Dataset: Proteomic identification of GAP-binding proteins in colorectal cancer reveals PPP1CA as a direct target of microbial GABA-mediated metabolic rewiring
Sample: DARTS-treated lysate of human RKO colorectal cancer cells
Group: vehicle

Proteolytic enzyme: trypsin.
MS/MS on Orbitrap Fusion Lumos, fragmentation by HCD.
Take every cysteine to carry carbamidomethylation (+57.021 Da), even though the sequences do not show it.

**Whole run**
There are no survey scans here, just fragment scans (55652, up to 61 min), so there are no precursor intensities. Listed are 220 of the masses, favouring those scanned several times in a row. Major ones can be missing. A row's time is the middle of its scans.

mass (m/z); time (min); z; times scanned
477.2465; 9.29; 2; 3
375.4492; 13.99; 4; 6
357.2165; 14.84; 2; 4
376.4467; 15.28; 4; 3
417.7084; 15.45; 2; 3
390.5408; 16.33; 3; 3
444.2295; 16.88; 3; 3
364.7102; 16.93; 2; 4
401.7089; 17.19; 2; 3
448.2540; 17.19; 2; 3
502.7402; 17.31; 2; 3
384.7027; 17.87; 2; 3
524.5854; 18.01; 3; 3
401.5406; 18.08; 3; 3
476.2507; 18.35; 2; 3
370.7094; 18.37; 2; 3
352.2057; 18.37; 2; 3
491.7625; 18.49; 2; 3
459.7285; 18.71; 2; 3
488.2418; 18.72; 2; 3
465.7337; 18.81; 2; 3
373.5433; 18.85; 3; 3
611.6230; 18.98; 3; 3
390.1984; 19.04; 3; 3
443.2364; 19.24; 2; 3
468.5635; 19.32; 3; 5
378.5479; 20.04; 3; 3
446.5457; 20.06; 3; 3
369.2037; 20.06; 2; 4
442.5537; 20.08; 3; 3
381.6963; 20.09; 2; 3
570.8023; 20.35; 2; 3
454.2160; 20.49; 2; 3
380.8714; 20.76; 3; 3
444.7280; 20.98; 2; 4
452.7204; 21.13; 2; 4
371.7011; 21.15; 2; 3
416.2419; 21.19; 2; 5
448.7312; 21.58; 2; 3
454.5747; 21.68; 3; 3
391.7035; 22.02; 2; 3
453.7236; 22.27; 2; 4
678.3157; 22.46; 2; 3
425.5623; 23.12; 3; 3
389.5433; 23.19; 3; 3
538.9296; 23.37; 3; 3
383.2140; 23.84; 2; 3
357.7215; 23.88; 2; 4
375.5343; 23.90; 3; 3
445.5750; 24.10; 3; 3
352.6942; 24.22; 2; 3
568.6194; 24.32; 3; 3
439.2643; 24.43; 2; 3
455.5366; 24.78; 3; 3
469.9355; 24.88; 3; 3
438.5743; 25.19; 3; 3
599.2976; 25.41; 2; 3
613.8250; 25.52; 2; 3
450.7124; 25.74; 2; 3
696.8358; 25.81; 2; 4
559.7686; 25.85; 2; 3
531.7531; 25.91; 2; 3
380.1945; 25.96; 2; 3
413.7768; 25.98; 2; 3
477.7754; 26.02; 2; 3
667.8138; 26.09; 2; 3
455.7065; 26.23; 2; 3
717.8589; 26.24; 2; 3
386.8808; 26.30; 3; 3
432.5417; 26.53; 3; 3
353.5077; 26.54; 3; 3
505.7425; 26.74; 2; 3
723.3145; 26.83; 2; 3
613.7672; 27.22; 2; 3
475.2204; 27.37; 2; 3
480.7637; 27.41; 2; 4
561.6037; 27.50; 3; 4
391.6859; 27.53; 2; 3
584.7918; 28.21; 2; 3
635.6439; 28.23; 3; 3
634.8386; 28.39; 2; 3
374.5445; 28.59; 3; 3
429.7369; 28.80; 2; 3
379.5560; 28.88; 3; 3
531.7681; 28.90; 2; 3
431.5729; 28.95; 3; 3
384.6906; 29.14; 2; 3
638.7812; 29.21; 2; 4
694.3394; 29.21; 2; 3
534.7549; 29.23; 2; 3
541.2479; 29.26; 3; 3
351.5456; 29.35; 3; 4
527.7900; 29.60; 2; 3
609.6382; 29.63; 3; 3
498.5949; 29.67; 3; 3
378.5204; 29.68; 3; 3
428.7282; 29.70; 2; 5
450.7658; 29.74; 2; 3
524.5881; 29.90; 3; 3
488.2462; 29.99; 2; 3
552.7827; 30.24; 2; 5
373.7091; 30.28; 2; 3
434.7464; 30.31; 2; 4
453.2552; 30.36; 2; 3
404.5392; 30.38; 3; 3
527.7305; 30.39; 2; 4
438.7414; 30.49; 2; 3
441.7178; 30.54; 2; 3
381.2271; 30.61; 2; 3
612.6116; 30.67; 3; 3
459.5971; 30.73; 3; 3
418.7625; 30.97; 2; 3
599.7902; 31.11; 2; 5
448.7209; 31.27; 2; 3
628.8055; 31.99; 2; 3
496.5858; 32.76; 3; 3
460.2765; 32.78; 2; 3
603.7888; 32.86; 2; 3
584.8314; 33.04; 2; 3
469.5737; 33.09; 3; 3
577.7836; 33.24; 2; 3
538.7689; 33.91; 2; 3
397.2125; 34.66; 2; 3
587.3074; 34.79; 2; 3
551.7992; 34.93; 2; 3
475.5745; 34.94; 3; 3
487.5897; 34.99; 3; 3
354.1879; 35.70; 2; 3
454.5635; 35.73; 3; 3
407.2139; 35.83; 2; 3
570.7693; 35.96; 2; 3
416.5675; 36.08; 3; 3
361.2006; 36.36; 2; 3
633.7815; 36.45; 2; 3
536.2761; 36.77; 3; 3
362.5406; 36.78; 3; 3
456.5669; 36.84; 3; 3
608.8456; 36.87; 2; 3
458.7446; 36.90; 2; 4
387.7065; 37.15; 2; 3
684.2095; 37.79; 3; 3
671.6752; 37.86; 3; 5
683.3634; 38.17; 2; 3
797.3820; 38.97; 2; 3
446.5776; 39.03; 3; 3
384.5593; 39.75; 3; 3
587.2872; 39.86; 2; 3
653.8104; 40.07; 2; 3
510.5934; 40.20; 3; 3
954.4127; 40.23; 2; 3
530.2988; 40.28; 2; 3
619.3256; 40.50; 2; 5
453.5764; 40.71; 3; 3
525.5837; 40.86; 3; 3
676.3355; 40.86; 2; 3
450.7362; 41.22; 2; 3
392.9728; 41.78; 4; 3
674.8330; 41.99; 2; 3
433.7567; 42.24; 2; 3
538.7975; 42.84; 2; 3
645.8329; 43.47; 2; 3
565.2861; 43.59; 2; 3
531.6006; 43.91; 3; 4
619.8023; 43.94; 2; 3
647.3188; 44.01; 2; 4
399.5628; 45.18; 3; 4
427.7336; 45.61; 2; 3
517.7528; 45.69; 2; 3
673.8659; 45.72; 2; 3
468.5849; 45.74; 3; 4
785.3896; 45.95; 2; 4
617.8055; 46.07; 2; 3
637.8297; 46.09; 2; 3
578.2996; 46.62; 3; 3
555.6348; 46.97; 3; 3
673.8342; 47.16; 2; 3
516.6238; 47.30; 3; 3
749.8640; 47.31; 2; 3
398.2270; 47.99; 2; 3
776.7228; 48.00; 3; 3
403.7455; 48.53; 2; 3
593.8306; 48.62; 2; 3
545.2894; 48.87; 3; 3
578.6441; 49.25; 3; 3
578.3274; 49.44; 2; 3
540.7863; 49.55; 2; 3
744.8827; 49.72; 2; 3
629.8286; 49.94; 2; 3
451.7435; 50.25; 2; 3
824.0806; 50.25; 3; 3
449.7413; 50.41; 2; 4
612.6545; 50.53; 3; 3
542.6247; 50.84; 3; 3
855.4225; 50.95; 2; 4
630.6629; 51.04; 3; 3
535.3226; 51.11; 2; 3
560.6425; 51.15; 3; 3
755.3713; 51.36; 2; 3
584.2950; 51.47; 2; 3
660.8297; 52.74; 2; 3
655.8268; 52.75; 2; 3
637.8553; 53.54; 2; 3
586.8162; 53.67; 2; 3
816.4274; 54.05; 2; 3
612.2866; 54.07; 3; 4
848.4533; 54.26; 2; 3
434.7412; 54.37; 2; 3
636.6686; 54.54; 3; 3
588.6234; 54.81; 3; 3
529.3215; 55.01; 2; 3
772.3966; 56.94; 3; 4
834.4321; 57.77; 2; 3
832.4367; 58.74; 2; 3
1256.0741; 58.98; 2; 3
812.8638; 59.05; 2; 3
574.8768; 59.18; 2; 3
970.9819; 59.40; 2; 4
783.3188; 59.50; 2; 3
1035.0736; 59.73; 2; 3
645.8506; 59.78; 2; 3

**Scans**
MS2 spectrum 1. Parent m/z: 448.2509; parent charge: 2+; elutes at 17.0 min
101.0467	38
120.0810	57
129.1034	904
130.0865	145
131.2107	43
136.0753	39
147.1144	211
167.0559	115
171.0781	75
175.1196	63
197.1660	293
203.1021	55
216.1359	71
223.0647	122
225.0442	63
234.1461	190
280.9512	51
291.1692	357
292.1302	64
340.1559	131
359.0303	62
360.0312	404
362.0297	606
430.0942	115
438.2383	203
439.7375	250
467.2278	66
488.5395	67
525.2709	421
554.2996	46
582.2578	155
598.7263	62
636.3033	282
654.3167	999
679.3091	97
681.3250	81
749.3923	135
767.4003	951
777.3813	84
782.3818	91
Possible identities:
1) KIESFGSK | 0.99
From: Peptidyl-prolyl cis-trans isomerase F, mitochondrial (PPIF, P30405)
Fragment ions: 147.1144 (y1+), 234.1461 (y2+), 291.1692 (y3+), 438.2383 (y4+), 525.2709 (y5+), 654.3167 (y6+), 767.4003 (y7+), 749.3923 (b7+), 129.1034 (y1-H2O+), 130.0865 (y1-NH3+), 216.1359 (y2-H2O+), 636.3033 (y6-H2O+), 439.7375 (precursor-NH3++), 292.1302 (SFG internal), 120.0810 (immonium F)

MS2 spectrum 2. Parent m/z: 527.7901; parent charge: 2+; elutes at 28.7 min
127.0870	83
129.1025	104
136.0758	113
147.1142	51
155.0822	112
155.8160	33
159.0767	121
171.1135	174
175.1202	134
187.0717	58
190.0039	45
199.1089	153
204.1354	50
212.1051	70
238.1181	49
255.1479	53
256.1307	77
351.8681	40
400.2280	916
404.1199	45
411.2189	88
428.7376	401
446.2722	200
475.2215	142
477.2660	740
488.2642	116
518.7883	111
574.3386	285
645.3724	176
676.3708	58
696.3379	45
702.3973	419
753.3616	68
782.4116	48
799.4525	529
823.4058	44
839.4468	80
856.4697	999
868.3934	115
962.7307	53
Possible identities:
1) TPGPGAQSALR | 0.99
From: Small ribosomal subunit protein uS11 (RPS14, P62263)
Fragment ions: 175.1202 (y1+), 446.2722 (y4+), 574.3386 (y5+), 645.3724 (y6+), 702.3973 (y7+), 799.4525 (y8+), 400.2280 (y8++), 856.4697 (y9+), 428.7376 (y9++), 477.2660 (y10++), 199.1089 (b2+), 256.1307 (b3+), 696.3379 (b8+), 839.4468 (y9-NH3+), 238.1181 (b3-H2O+), 171.1135 (a2+), 518.7883 (precursor-H2O++), 127.0870 (PG-CO internal), 155.0822 (PG internal), 159.0767 (SA internal), 212.1051 (GPG internal)

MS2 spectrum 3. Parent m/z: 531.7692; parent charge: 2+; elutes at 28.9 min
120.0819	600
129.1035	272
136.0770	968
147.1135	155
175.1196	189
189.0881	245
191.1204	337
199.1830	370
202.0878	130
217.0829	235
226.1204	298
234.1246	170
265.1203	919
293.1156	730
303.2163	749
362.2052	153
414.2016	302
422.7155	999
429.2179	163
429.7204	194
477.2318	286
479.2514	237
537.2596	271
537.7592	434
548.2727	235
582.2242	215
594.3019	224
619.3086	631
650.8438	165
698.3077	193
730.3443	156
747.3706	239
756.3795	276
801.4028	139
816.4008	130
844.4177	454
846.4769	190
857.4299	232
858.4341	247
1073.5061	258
Possible identities:
1) AFPQAAN(+0.98)GSAK | 0.99
From: Acyl-protein thioesterase 2 (LYPLA2, O95372)
Fragment ions: 147.1135 (y1+), 362.2052 (y4+), 477.2318 (y5+), 548.2727 (y6+), 619.3086 (y7+), 747.3706 (y8+), 844.4177 (y9+), 422.7155 (y9++), 129.1035 (y1-H2O+), 730.3443 (y8-NH3+), 414.2016 (y9-NH3++), 191.1204 (a2+), 120.0819 (immonium F)

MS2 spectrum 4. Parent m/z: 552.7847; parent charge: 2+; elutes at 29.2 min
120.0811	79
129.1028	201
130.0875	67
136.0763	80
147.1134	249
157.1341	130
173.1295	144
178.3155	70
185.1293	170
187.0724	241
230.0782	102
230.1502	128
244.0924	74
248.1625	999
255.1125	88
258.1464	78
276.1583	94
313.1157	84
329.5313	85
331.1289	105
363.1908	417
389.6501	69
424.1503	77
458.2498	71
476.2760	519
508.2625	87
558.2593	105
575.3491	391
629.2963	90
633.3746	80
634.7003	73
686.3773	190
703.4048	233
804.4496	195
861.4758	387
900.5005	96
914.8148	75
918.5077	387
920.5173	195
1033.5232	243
Possible identities:
1) ADGGTQVIDTK | 0.99
From: Dihydrolipoyl dehydrogenase, mitochondrial (DLD, P09622)
Fragment ions: 147.1134 (y1+), 248.1625 (y2+), 363.1908 (y3+), 476.2760 (y4+), 575.3491 (y5+), 703.4048 (y6+), 804.4496 (y7+), 861.4758 (y8+), 918.5077 (y9+), 1033.5232 (y10+), 187.0724 (b2+), 244.0924 (b3+), 629.2963 (b7+), 129.1028 (y1-H2O+), 130.0875 (y1-NH3+), 230.1502 (y2-H2O+), 686.3773 (y6-NH3+), 508.2625 (y10-H2O++), 230.0782 (DGG internal), 331.1289 (DGGT internal)

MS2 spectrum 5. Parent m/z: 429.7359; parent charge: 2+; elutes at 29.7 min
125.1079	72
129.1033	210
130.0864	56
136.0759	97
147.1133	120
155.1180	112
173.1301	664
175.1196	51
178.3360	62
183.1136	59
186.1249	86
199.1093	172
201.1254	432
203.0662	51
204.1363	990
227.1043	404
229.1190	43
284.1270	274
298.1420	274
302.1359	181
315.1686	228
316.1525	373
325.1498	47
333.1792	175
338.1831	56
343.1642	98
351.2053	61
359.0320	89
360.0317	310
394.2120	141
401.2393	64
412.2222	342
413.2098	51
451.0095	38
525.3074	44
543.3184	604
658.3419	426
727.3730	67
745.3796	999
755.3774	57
Possible identities:
1) LSDIPEGK | 0.99
From: Cytochrome b-c1 complex subunit Rieske, mitochondrial (UQCRFS1, P47985) (or a close relative)
Fragment ions: 147.1133 (y1+), 204.1363 (y2+), 333.1792 (y3+), 543.3184 (y5+), 658.3419 (y6+), 745.3796 (y7+), 201.1254 (b2+), 316.1525 (b3+), 129.1033 (y1-H2O+), 130.0864 (y1-NH3+), 186.1249 (y2-H2O+), 315.1686 (y3-H2O+), 412.2222 (y4-H2O+), 413.2098 (y4-NH3+), 525.3074 (y5-H2O+), 727.3730 (y7-H2O+), 183.1136 (b2-H2O+), 298.1420 (b3-H2O+), 173.1301 (a2+), 199.1093 (PE-CO internal), 203.0662 (SD internal), 227.1043 (PE internal), 229.1190 (DI internal), 284.1270 (PEG internal)

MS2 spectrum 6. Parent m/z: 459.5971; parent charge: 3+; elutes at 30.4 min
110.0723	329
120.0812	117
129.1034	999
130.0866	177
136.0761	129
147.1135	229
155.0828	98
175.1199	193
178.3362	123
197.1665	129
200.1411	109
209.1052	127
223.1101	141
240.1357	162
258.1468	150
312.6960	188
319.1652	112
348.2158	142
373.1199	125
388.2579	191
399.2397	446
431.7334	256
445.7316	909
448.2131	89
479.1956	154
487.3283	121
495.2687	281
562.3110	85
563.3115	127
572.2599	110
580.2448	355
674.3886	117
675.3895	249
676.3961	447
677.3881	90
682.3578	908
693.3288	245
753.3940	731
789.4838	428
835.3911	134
Possible identities:
1) RIEPADAHVLQK | 0.99
From: N-alpha-acetyltransferase 50 (NAA50, Q9GZZ1)
Fragment ions: 147.1135 (y1+), 388.2579 (y3+), 487.3283 (y4+), 312.6960 (y5++), 348.2158 (y6++), 399.2397 (b3+), 682.3578 (b6+), 753.3940 (b7+), 445.7316 (b8++), 495.2687 (b9++), 129.1034 (y1-H2O+), 130.0866 (y1-NH3+), 258.1468 (y2-NH3+), 240.1357 (b4-NH3++), 209.1052 (AH internal), 110.0723 (immonium H)

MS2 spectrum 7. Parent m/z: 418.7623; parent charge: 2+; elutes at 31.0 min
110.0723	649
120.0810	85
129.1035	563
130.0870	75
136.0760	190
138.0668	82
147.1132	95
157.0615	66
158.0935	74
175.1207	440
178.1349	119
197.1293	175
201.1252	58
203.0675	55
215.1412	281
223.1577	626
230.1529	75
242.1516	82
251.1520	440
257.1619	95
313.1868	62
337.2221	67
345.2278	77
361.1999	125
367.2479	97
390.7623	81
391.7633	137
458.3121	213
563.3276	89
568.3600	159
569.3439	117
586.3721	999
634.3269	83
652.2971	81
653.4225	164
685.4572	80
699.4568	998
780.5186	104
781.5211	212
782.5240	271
Possible identities:
1) HLQLAVR | 0.99
From: Histone H2A type 2-B (H2AC21, Q8IUE6)
Fragment ions: 175.1207 (y1+), 345.2278 (y3+), 458.3121 (y4+), 586.3721 (y5+), 699.4568 (y6+), 251.1520 (b2+), 158.0935 (y1-NH3+), 257.1619 (y2-NH3+), 569.3439 (y5-NH3+), 361.1999 (b3-H2O+), 223.1577 (a2+), 242.1516 (LQ internal), 313.1868 (QLA internal), 110.0723 (immonium H)

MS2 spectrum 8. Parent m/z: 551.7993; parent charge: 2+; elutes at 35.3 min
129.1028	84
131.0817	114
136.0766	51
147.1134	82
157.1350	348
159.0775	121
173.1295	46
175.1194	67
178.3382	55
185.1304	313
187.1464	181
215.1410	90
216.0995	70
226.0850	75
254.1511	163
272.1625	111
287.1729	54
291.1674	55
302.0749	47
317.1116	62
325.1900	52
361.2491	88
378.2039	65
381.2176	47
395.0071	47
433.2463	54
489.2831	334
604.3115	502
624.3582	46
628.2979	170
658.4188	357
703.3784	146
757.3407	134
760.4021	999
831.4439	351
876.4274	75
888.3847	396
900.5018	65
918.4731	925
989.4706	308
Possible identities:
1) LASAGVDTNVR | 0.99
From: Chromatin assembly factor 1 subunit B (CHAF1B, Q13112)
Fragment ions: 175.1194 (y1+), 489.2831 (y4+), 604.3115 (y5+), 703.3784 (y6+), 760.4021 (y7+), 831.4439 (y8+), 918.4731 (y9+), 185.1304 (b2+), 272.1625 (b3+), 254.1511 (b3-H2O+), 325.1900 (b4-H2O+), 157.1350 (a2+), 131.0817 (AS-CO internal), 159.0775 (AS internal), 216.0995 (TN internal)

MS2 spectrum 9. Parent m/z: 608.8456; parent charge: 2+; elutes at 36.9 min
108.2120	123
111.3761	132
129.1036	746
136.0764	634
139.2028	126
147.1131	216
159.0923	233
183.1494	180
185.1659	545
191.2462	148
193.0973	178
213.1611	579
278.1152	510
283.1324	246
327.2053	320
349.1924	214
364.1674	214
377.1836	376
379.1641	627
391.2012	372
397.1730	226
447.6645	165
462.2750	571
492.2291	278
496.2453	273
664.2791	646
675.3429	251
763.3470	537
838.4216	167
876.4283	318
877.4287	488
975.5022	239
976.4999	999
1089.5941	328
Possible identities:
1) KLVIVGDGACGK | 0.99
From: Transforming protein RhoA (RHOA, P61586) (or a close relative)
Fragment ions: 147.1131 (y1+), 364.1674 (y3+), 492.2291 (y5+), 664.2791 (y7+), 763.3470 (y8+), 876.4283 (y9+), 975.5022 (y10+), 129.1036 (y1-H2O+)

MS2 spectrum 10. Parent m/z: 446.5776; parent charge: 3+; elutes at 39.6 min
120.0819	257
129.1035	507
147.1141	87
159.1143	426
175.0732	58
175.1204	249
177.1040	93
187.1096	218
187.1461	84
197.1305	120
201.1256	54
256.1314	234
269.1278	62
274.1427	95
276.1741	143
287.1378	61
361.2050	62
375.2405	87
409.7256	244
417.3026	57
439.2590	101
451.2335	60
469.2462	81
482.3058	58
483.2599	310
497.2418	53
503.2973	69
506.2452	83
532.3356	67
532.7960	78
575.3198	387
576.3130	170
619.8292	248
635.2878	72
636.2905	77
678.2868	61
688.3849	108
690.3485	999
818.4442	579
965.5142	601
Possible identities:
1) VSSVFKDEATVR | 0.99
From: Ran GTPase-activating protein 1 (RANGAP1, P46060)
Fragment ions: 175.1204 (y1+), 375.2405 (y3+), 575.3198 (y5+), 690.3485 (y6+), 818.4442 (y7+), 409.7256 (y7++), 965.5142 (y8+), 483.2599 (y8++), 532.7960 (y9++), 576.3130 (y10++), 619.8292 (y11++), 187.1096 (b2+), 274.1427 (b3+), 256.1314 (b3-H2O+), 159.1143 (a2+), 175.0732 (SS internal), 201.1256 (TV internal), 276.1741 (FK internal), 120.0819 (immonium F)

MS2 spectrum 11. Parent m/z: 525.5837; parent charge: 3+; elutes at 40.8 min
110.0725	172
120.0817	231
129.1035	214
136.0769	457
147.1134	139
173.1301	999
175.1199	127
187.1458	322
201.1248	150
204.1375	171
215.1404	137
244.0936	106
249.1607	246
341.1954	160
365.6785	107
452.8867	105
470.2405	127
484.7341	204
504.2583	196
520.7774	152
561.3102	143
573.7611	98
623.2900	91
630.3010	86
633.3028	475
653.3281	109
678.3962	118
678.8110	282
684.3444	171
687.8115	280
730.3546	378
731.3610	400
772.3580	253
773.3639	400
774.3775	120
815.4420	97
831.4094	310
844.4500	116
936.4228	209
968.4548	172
Possible identities:
1) SLENYHFVDEHGK | 0.99
From: Clathrin interactor 1 (CLINT1, Q14677)
Fragment ions: 147.1134 (y1+), 204.1375 (y2+), 341.1954 (y3+), 470.2405 (y4+), 684.3444 (y6+), 831.4094 (y7+), 968.4548 (y8+), 484.7341 (y8++), 623.2900 (y10++), 687.8115 (y11++), 201.1248 (b2+), 129.1035 (y1-H2O+), 678.8110 (y11-H2O++), 173.1301 (a2+), 244.0936 (EN internal), 110.0725 (immonium H), 120.0817 (immonium F), 136.0769 (immonium Y)

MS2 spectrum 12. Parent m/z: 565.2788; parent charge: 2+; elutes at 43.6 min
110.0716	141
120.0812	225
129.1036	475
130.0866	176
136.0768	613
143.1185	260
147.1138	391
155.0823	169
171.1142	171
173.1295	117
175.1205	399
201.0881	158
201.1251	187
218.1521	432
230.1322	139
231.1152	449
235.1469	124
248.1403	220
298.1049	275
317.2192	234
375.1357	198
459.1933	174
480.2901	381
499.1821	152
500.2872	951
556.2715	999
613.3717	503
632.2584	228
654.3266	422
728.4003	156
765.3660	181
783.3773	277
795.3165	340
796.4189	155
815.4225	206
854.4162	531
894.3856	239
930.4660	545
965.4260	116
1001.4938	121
Possible identities:
1) QADSDIPLDR | 0.90
From: Large ribosomal subunit protein mL62 (MRPL58, Q14197)
Fragment ions: 175.1205 (y1+), 500.2872 (y4+), 613.3717 (y5+), 728.4003 (y6+), 930.4660 (y8+), 1001.4938 (y9+), 298.1049 (b3-NH3+), 499.1821 (b5-H2O+), 556.2715 (precursor-H2O++)

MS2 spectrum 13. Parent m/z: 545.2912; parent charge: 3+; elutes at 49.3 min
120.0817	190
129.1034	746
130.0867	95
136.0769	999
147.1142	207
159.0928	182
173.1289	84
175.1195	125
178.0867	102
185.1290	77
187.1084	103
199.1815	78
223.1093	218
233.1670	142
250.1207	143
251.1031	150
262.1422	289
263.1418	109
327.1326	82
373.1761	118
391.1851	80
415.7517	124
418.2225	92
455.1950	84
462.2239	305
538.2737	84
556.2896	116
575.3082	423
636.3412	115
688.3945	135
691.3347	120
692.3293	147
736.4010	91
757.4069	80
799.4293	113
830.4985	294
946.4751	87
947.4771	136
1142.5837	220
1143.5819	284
Possible identities:
1) YSLKPNDQILAEDK | 0.99
From: Adenosine kinase (ADK, P55263)
Fragment ions: 147.1142 (y1+), 262.1422 (y2+), 391.1851 (y3+), 462.2239 (y4+), 575.3082 (y5+), 688.3945 (y6+), 1142.5837 (y10+), 251.1031 (b2+), 946.4751 (b8+), 129.1034 (y1-H2O+), 130.0867 (y1-NH3+), 373.1761 (y3-H2O+), 799.4293 (y7-NH3+), 223.1093 (a2+), 185.1290 (LA internal), 327.1326 (PND internal), 455.1950 (PNDQ internal), 136.0769 (immonium Y), 1143.5819 (y10+ 13C)

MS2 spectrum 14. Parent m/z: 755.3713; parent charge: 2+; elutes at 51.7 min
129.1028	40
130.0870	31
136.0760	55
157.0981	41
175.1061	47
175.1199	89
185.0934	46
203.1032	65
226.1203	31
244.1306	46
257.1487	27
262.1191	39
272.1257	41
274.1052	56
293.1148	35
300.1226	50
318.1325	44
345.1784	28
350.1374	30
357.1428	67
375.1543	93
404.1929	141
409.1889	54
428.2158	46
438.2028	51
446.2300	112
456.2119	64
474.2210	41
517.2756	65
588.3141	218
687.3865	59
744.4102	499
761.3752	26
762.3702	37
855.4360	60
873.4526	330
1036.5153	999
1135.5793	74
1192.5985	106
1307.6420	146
Possible identities:
1) TTDGVYEGVAIGGDR | 0.99
From: ATP-citrate synthase (ACLY, P53396)
Fragment ions: 175.1199 (y1+), 404.1929 (y4+), 517.2756 (y5+), 588.3141 (y6+), 687.3865 (y7+), 744.4102 (y8+), 873.4526 (y9+), 1036.5153 (y10+), 1135.5793 (y11+), 1192.5985 (y12+), 1307.6420 (y13+), 203.1032 (b2+), 318.1325 (b3+), 375.1543 (b4+), 474.2210 (b5+), 855.4360 (y9-H2O+), 428.2158 (y9-H2O++), 185.0934 (b2-H2O+), 300.1226 (b3-H2O+), 357.1428 (b4-H2O+), 456.2119 (b5-H2O+), 175.1061 (a2+), 446.2300 (a5+), 129.1028 (GV-CO internal), 157.0981 (GV internal), 272.1257 (DGV internal), 274.1052 (TDG internal), 293.1148 (YE internal), 350.1374 (YEG internal), 136.0760 (immonium Y)

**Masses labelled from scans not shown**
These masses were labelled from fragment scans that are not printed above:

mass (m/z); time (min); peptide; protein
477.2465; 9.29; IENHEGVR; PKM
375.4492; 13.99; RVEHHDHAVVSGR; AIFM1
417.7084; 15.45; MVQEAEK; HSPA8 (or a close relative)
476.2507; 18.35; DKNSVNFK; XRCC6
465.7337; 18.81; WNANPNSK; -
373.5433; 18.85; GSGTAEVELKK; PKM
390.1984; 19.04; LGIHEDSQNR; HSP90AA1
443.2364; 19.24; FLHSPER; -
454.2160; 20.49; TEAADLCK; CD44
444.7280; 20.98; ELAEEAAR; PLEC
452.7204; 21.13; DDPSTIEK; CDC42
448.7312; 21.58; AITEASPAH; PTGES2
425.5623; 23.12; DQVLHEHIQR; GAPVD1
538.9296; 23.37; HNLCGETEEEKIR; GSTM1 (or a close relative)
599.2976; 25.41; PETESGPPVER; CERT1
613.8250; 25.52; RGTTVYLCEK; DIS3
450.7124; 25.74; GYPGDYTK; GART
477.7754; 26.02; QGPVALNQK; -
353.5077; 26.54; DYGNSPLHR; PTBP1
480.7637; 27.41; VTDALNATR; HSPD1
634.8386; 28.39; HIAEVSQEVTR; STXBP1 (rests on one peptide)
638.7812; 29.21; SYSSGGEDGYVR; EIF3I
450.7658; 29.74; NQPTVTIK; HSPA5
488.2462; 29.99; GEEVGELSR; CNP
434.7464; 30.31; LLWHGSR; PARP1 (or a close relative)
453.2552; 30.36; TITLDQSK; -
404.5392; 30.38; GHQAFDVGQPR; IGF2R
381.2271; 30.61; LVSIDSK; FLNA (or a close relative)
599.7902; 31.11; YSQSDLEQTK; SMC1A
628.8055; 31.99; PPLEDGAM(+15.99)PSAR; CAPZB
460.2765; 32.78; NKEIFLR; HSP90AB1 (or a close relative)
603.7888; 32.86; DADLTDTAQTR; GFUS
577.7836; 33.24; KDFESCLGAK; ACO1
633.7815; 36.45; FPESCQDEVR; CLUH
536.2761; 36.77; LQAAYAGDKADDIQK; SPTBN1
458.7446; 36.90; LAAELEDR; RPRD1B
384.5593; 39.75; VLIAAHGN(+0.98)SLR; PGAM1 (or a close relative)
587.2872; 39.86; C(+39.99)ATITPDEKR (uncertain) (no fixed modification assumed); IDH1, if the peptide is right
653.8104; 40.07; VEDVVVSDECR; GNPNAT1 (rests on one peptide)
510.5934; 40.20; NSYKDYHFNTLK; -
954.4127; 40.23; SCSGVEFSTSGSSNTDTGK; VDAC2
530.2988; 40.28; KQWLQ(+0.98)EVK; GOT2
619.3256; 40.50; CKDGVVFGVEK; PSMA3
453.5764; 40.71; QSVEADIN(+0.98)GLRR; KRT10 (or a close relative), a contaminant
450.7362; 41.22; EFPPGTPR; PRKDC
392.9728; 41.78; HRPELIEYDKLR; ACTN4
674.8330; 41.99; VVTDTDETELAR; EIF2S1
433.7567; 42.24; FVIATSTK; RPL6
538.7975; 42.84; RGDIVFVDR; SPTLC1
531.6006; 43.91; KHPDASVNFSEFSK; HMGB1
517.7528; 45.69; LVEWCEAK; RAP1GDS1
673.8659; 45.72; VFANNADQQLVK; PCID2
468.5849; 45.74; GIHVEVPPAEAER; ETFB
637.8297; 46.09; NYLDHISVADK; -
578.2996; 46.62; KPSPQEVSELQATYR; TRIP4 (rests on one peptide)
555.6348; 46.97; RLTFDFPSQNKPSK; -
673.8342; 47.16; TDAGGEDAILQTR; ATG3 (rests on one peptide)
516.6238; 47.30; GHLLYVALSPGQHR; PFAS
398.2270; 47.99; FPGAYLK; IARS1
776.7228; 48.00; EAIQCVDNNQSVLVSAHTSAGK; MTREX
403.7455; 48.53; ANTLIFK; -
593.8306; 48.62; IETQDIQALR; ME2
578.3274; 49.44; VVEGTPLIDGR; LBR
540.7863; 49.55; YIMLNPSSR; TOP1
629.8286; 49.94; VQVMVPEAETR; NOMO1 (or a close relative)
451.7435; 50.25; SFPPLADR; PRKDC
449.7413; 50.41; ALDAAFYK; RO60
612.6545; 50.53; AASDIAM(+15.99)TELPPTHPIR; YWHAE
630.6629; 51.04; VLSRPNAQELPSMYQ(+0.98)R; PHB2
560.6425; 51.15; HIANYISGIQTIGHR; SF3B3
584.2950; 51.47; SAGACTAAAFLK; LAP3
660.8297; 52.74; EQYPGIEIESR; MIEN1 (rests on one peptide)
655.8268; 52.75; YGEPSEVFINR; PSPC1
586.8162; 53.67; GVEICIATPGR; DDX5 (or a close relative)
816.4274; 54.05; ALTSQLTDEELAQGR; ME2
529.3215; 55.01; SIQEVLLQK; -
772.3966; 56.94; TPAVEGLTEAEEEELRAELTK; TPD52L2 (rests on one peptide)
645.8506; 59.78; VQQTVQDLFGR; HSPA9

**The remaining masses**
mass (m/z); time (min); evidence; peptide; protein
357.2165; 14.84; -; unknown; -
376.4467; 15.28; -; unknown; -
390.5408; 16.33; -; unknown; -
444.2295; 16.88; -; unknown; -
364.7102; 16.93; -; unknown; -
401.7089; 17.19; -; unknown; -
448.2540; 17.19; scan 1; KIESFGSK; PPIF
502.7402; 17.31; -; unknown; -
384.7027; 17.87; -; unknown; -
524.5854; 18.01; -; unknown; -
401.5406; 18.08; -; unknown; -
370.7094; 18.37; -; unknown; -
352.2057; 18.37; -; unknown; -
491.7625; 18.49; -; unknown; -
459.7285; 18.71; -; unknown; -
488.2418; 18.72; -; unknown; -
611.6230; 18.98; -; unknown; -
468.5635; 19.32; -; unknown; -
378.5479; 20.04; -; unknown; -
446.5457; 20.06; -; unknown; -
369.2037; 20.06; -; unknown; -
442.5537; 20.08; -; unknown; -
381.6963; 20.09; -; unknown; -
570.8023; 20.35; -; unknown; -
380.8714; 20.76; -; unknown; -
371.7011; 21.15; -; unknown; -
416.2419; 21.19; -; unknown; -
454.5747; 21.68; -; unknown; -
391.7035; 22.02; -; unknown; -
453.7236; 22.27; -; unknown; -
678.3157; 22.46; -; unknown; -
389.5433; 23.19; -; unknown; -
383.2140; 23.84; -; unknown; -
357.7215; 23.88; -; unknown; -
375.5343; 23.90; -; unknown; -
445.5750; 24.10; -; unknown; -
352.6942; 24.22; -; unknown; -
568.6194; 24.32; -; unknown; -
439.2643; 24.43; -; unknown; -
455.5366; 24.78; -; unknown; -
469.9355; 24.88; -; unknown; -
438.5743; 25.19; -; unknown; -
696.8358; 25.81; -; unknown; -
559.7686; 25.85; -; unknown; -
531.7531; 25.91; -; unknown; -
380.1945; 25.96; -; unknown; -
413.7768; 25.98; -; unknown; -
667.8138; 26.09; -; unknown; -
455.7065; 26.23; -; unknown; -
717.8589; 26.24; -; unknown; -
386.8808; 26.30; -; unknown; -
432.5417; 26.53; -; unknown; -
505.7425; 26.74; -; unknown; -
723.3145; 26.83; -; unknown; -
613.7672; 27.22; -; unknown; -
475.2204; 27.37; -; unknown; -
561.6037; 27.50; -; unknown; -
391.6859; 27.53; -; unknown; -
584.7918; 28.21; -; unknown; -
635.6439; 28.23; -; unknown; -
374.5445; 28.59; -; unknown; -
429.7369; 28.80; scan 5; LSDIPEGK; UQCRFS1 (or a close relative)
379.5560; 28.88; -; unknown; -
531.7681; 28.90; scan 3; AFPQAAN(+0.98)GSAK; LYPLA2
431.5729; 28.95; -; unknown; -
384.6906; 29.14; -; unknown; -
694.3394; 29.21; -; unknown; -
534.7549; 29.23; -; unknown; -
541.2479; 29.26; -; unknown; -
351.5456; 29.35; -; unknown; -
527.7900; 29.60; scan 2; TPGPGAQSALR; RPS14
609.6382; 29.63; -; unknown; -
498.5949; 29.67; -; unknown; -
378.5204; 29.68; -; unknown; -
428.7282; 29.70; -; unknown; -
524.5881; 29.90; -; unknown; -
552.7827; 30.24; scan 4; ADGGTQVIDTK; DLD
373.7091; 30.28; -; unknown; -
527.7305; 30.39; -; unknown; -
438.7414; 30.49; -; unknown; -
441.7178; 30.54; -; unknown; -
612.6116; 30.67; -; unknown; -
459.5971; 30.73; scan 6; RIEPADAHVLQK; NAA50
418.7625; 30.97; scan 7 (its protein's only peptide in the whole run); HLQLAVR; H2AC21 (rests on one peptide)
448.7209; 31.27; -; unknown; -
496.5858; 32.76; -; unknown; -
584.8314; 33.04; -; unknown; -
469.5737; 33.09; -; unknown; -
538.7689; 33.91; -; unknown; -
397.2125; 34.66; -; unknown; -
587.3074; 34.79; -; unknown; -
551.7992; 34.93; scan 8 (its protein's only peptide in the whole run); LASAGVDTNVR; CHAF1B (rests on one peptide)
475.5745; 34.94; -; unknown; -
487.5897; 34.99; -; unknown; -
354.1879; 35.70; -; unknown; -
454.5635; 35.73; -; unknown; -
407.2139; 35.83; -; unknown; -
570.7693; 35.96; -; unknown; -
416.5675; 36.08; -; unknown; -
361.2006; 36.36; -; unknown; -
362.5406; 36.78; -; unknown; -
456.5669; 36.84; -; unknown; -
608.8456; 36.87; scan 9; KLVIVGDGACGK; RHOA (or a close relative)
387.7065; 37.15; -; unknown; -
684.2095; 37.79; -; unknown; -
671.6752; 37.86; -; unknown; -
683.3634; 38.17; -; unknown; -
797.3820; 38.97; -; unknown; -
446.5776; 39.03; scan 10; VSSVFKDEATVR; RANGAP1
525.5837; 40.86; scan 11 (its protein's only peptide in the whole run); SLENYHFVDEHGK; CLINT1 (rests on one peptide)
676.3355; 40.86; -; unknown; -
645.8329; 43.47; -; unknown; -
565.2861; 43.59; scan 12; QADSDIPLDR; MRPL58
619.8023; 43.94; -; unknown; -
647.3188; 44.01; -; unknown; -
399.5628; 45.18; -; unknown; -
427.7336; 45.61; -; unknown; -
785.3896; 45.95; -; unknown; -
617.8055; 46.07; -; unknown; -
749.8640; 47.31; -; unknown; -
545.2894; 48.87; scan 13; YSLKPNDQILAEDK; ADK
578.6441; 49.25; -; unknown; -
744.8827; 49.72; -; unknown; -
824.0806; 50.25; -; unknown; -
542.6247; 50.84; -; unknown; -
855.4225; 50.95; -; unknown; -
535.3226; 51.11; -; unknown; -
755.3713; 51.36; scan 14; TTDGVYEGVAIGGDR; ACLY
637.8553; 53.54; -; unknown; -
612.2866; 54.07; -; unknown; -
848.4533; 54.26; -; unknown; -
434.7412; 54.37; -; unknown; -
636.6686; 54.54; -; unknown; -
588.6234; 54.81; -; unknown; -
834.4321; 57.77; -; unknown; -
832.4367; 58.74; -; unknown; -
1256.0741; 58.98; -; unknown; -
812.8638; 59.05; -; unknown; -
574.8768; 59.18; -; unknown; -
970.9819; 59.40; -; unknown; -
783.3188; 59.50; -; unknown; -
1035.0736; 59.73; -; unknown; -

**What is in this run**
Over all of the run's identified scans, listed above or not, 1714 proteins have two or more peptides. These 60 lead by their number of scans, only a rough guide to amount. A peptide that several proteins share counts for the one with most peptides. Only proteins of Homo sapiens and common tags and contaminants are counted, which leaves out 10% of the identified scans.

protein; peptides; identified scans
Filamin-A (FLNA, P21333); 76; 91
DNA-dependent protein kinase catalytic subunit (PRKDC, P78527); 65; 73
Endoplasmic reticulum chaperone BiP (HSPA5, P11021); 48; 72
Protein disulfide-isomerase A3 (PDIA3, P30101); 50; 71
Stress-70 protein, mitochondrial (HSPA9, P38646); 44; 68
Heat shock protein HSP 90-beta (HSP90AB1, P08238); 52; 67
Actin, cytoplasmic 2 (ACTG1, P63261) (or a close relative); 43; 64
Elongation factor 2 (EEF2, P13639); 41; 61
Myosin-9 (MYH9, P35579); 51; 60
Alpha-actinin-4 (ACTN4, O43707); 43; 60
Heat shock cognate 71 kDa protein (HSPA8, P11142); 40; 58
Fatty acid synthase (FASN, P49327); 49; 56
Clathrin heavy chain 1 (CLTC, Q00610); 45; 56
Alpha-enolase (ENO1, P06733); 35; 56
Plectin (PLEC, Q15149); 53; 55
Filamin-B (FLNB, O75369); 45; 55
Glyceraldehyde-3-phosphate dehydrogenase (GAPDH, P04406); 28; 52
Keratin, type II cytoskeletal 1 (KRT1, P04264), a common contaminant; 34; 49
Cytoplasmic dynein 1 heavy chain 1 (DYNC1H1, Q14204); 43; 48
Pyruvate kinase PKM (PKM, P14618); 36; 48
Protein disulfide-isomerase A4 (PDIA4, P13667); 33; 44
Protein disulfide-isomerase (P4HB, P07237); 33; 38
Glucose-6-phosphate isomerase (GPI, P06744); 24; 38
Aspartate aminotransferase, mitochondrial (GOT2, P00505); 27; 36
Alpha-actinin-1 (ACTN1, P12814); 27; 36
Spectrin alpha chain, non-erythrocytic 1 (SPTAN1, Q13813); 32; 35
Plastin-2 (LCP1, P13796); 26; 35
Phosphoglycerate kinase 1 (PGK1, P00558); 25; 35
Albumin (ALB, P02769, Bos taurus), a common contaminant; 31; 34
14-3-3 protein epsilon (YWHAE, P62258); 20; 34
Calreticulin (CALR, P27797); 28; 33
X-ray repair cross-complementing protein 6 (XRCC6, P12956); 28; 33
Fructose-bisphosphate aldolase A (ALDOA, P04075); 24; 33
Talin-1 (TLN1, Q9Y490); 29; 31
Leucine-rich PPR motif-containing protein, mitochondrial (LRPPRC, P42704); 27; 31
ATP synthase F(1) complex subunit alpha, mitochondrial (ATP5F1A, P25705); 23; 31
Triosephosphate isomerase (TPI1, P60174); 20; 31
Hexokinase-1 (HK1, P19367); 24; 30
Heat shock protein HSP 90-alpha (HSP90AA1, P07900); 21; 30
14-3-3 protein zeta/delta (YWHAZ, P63104); 16; 30
Keratin, type I cytoskeletal 10 (KRT10, P13645), a common contaminant; 22; 29
Cofilin-1 (CFL1, P23528); 21; 29
L-lactate dehydrogenase B chain (LDHB, P07195); 16; 29
Transitional endoplasmic reticulum ATPase (VCP, P55072); 27; 28
Inositol 1,4,5-trisphosphate-gated calcium channel ITPR3 (ITPR3, Q14573); 24; 28
Calnexin (CANX, P27824); 24; 28
X-ray repair cross-complementing protein 5 (XRCC5, P13010); 25; 27
Heat shock 70 kDa protein 4 (HSPA4, P34932); 24; 27
Endoplasmin (HSP90B1, P14625); 23; 27
Serine hydroxymethyltransferase, mitochondrial (SHMT2, P34897); 21; 27
Heat shock 70 kDa protein 1A (HSPA1A, P0DMV8); 20; 27
Trifunctional enzyme subunit alpha, mitochondrial (HADHA, P40939); 22; 26
Malate dehydrogenase, mitochondrial (MDH2, P40926); 17; 26
Bifunctional glutamate/proline--tRNA ligase (EPRS1, P07814); 24; 25
26S proteasome non-ATPase regulatory subunit 2 (PSMD2, Q13200); 23; 25
Ubiquitin-like modifier-activating enzyme 1 (UBA1, P22314); 22; 25
Sodium/potassium-transporting ATPase subunit alpha-1 (ATP1A1, P05023); 20; 25
Phosphoglycerate mutase 1 (PGAM1, P18669); 12; 25
Neutral alpha-glucosidase AB (GANAB, Q14697); 22; 24
Staphylococcal nuclease domain-containing protein 1 (SND1, Q7KZF4); 21; 24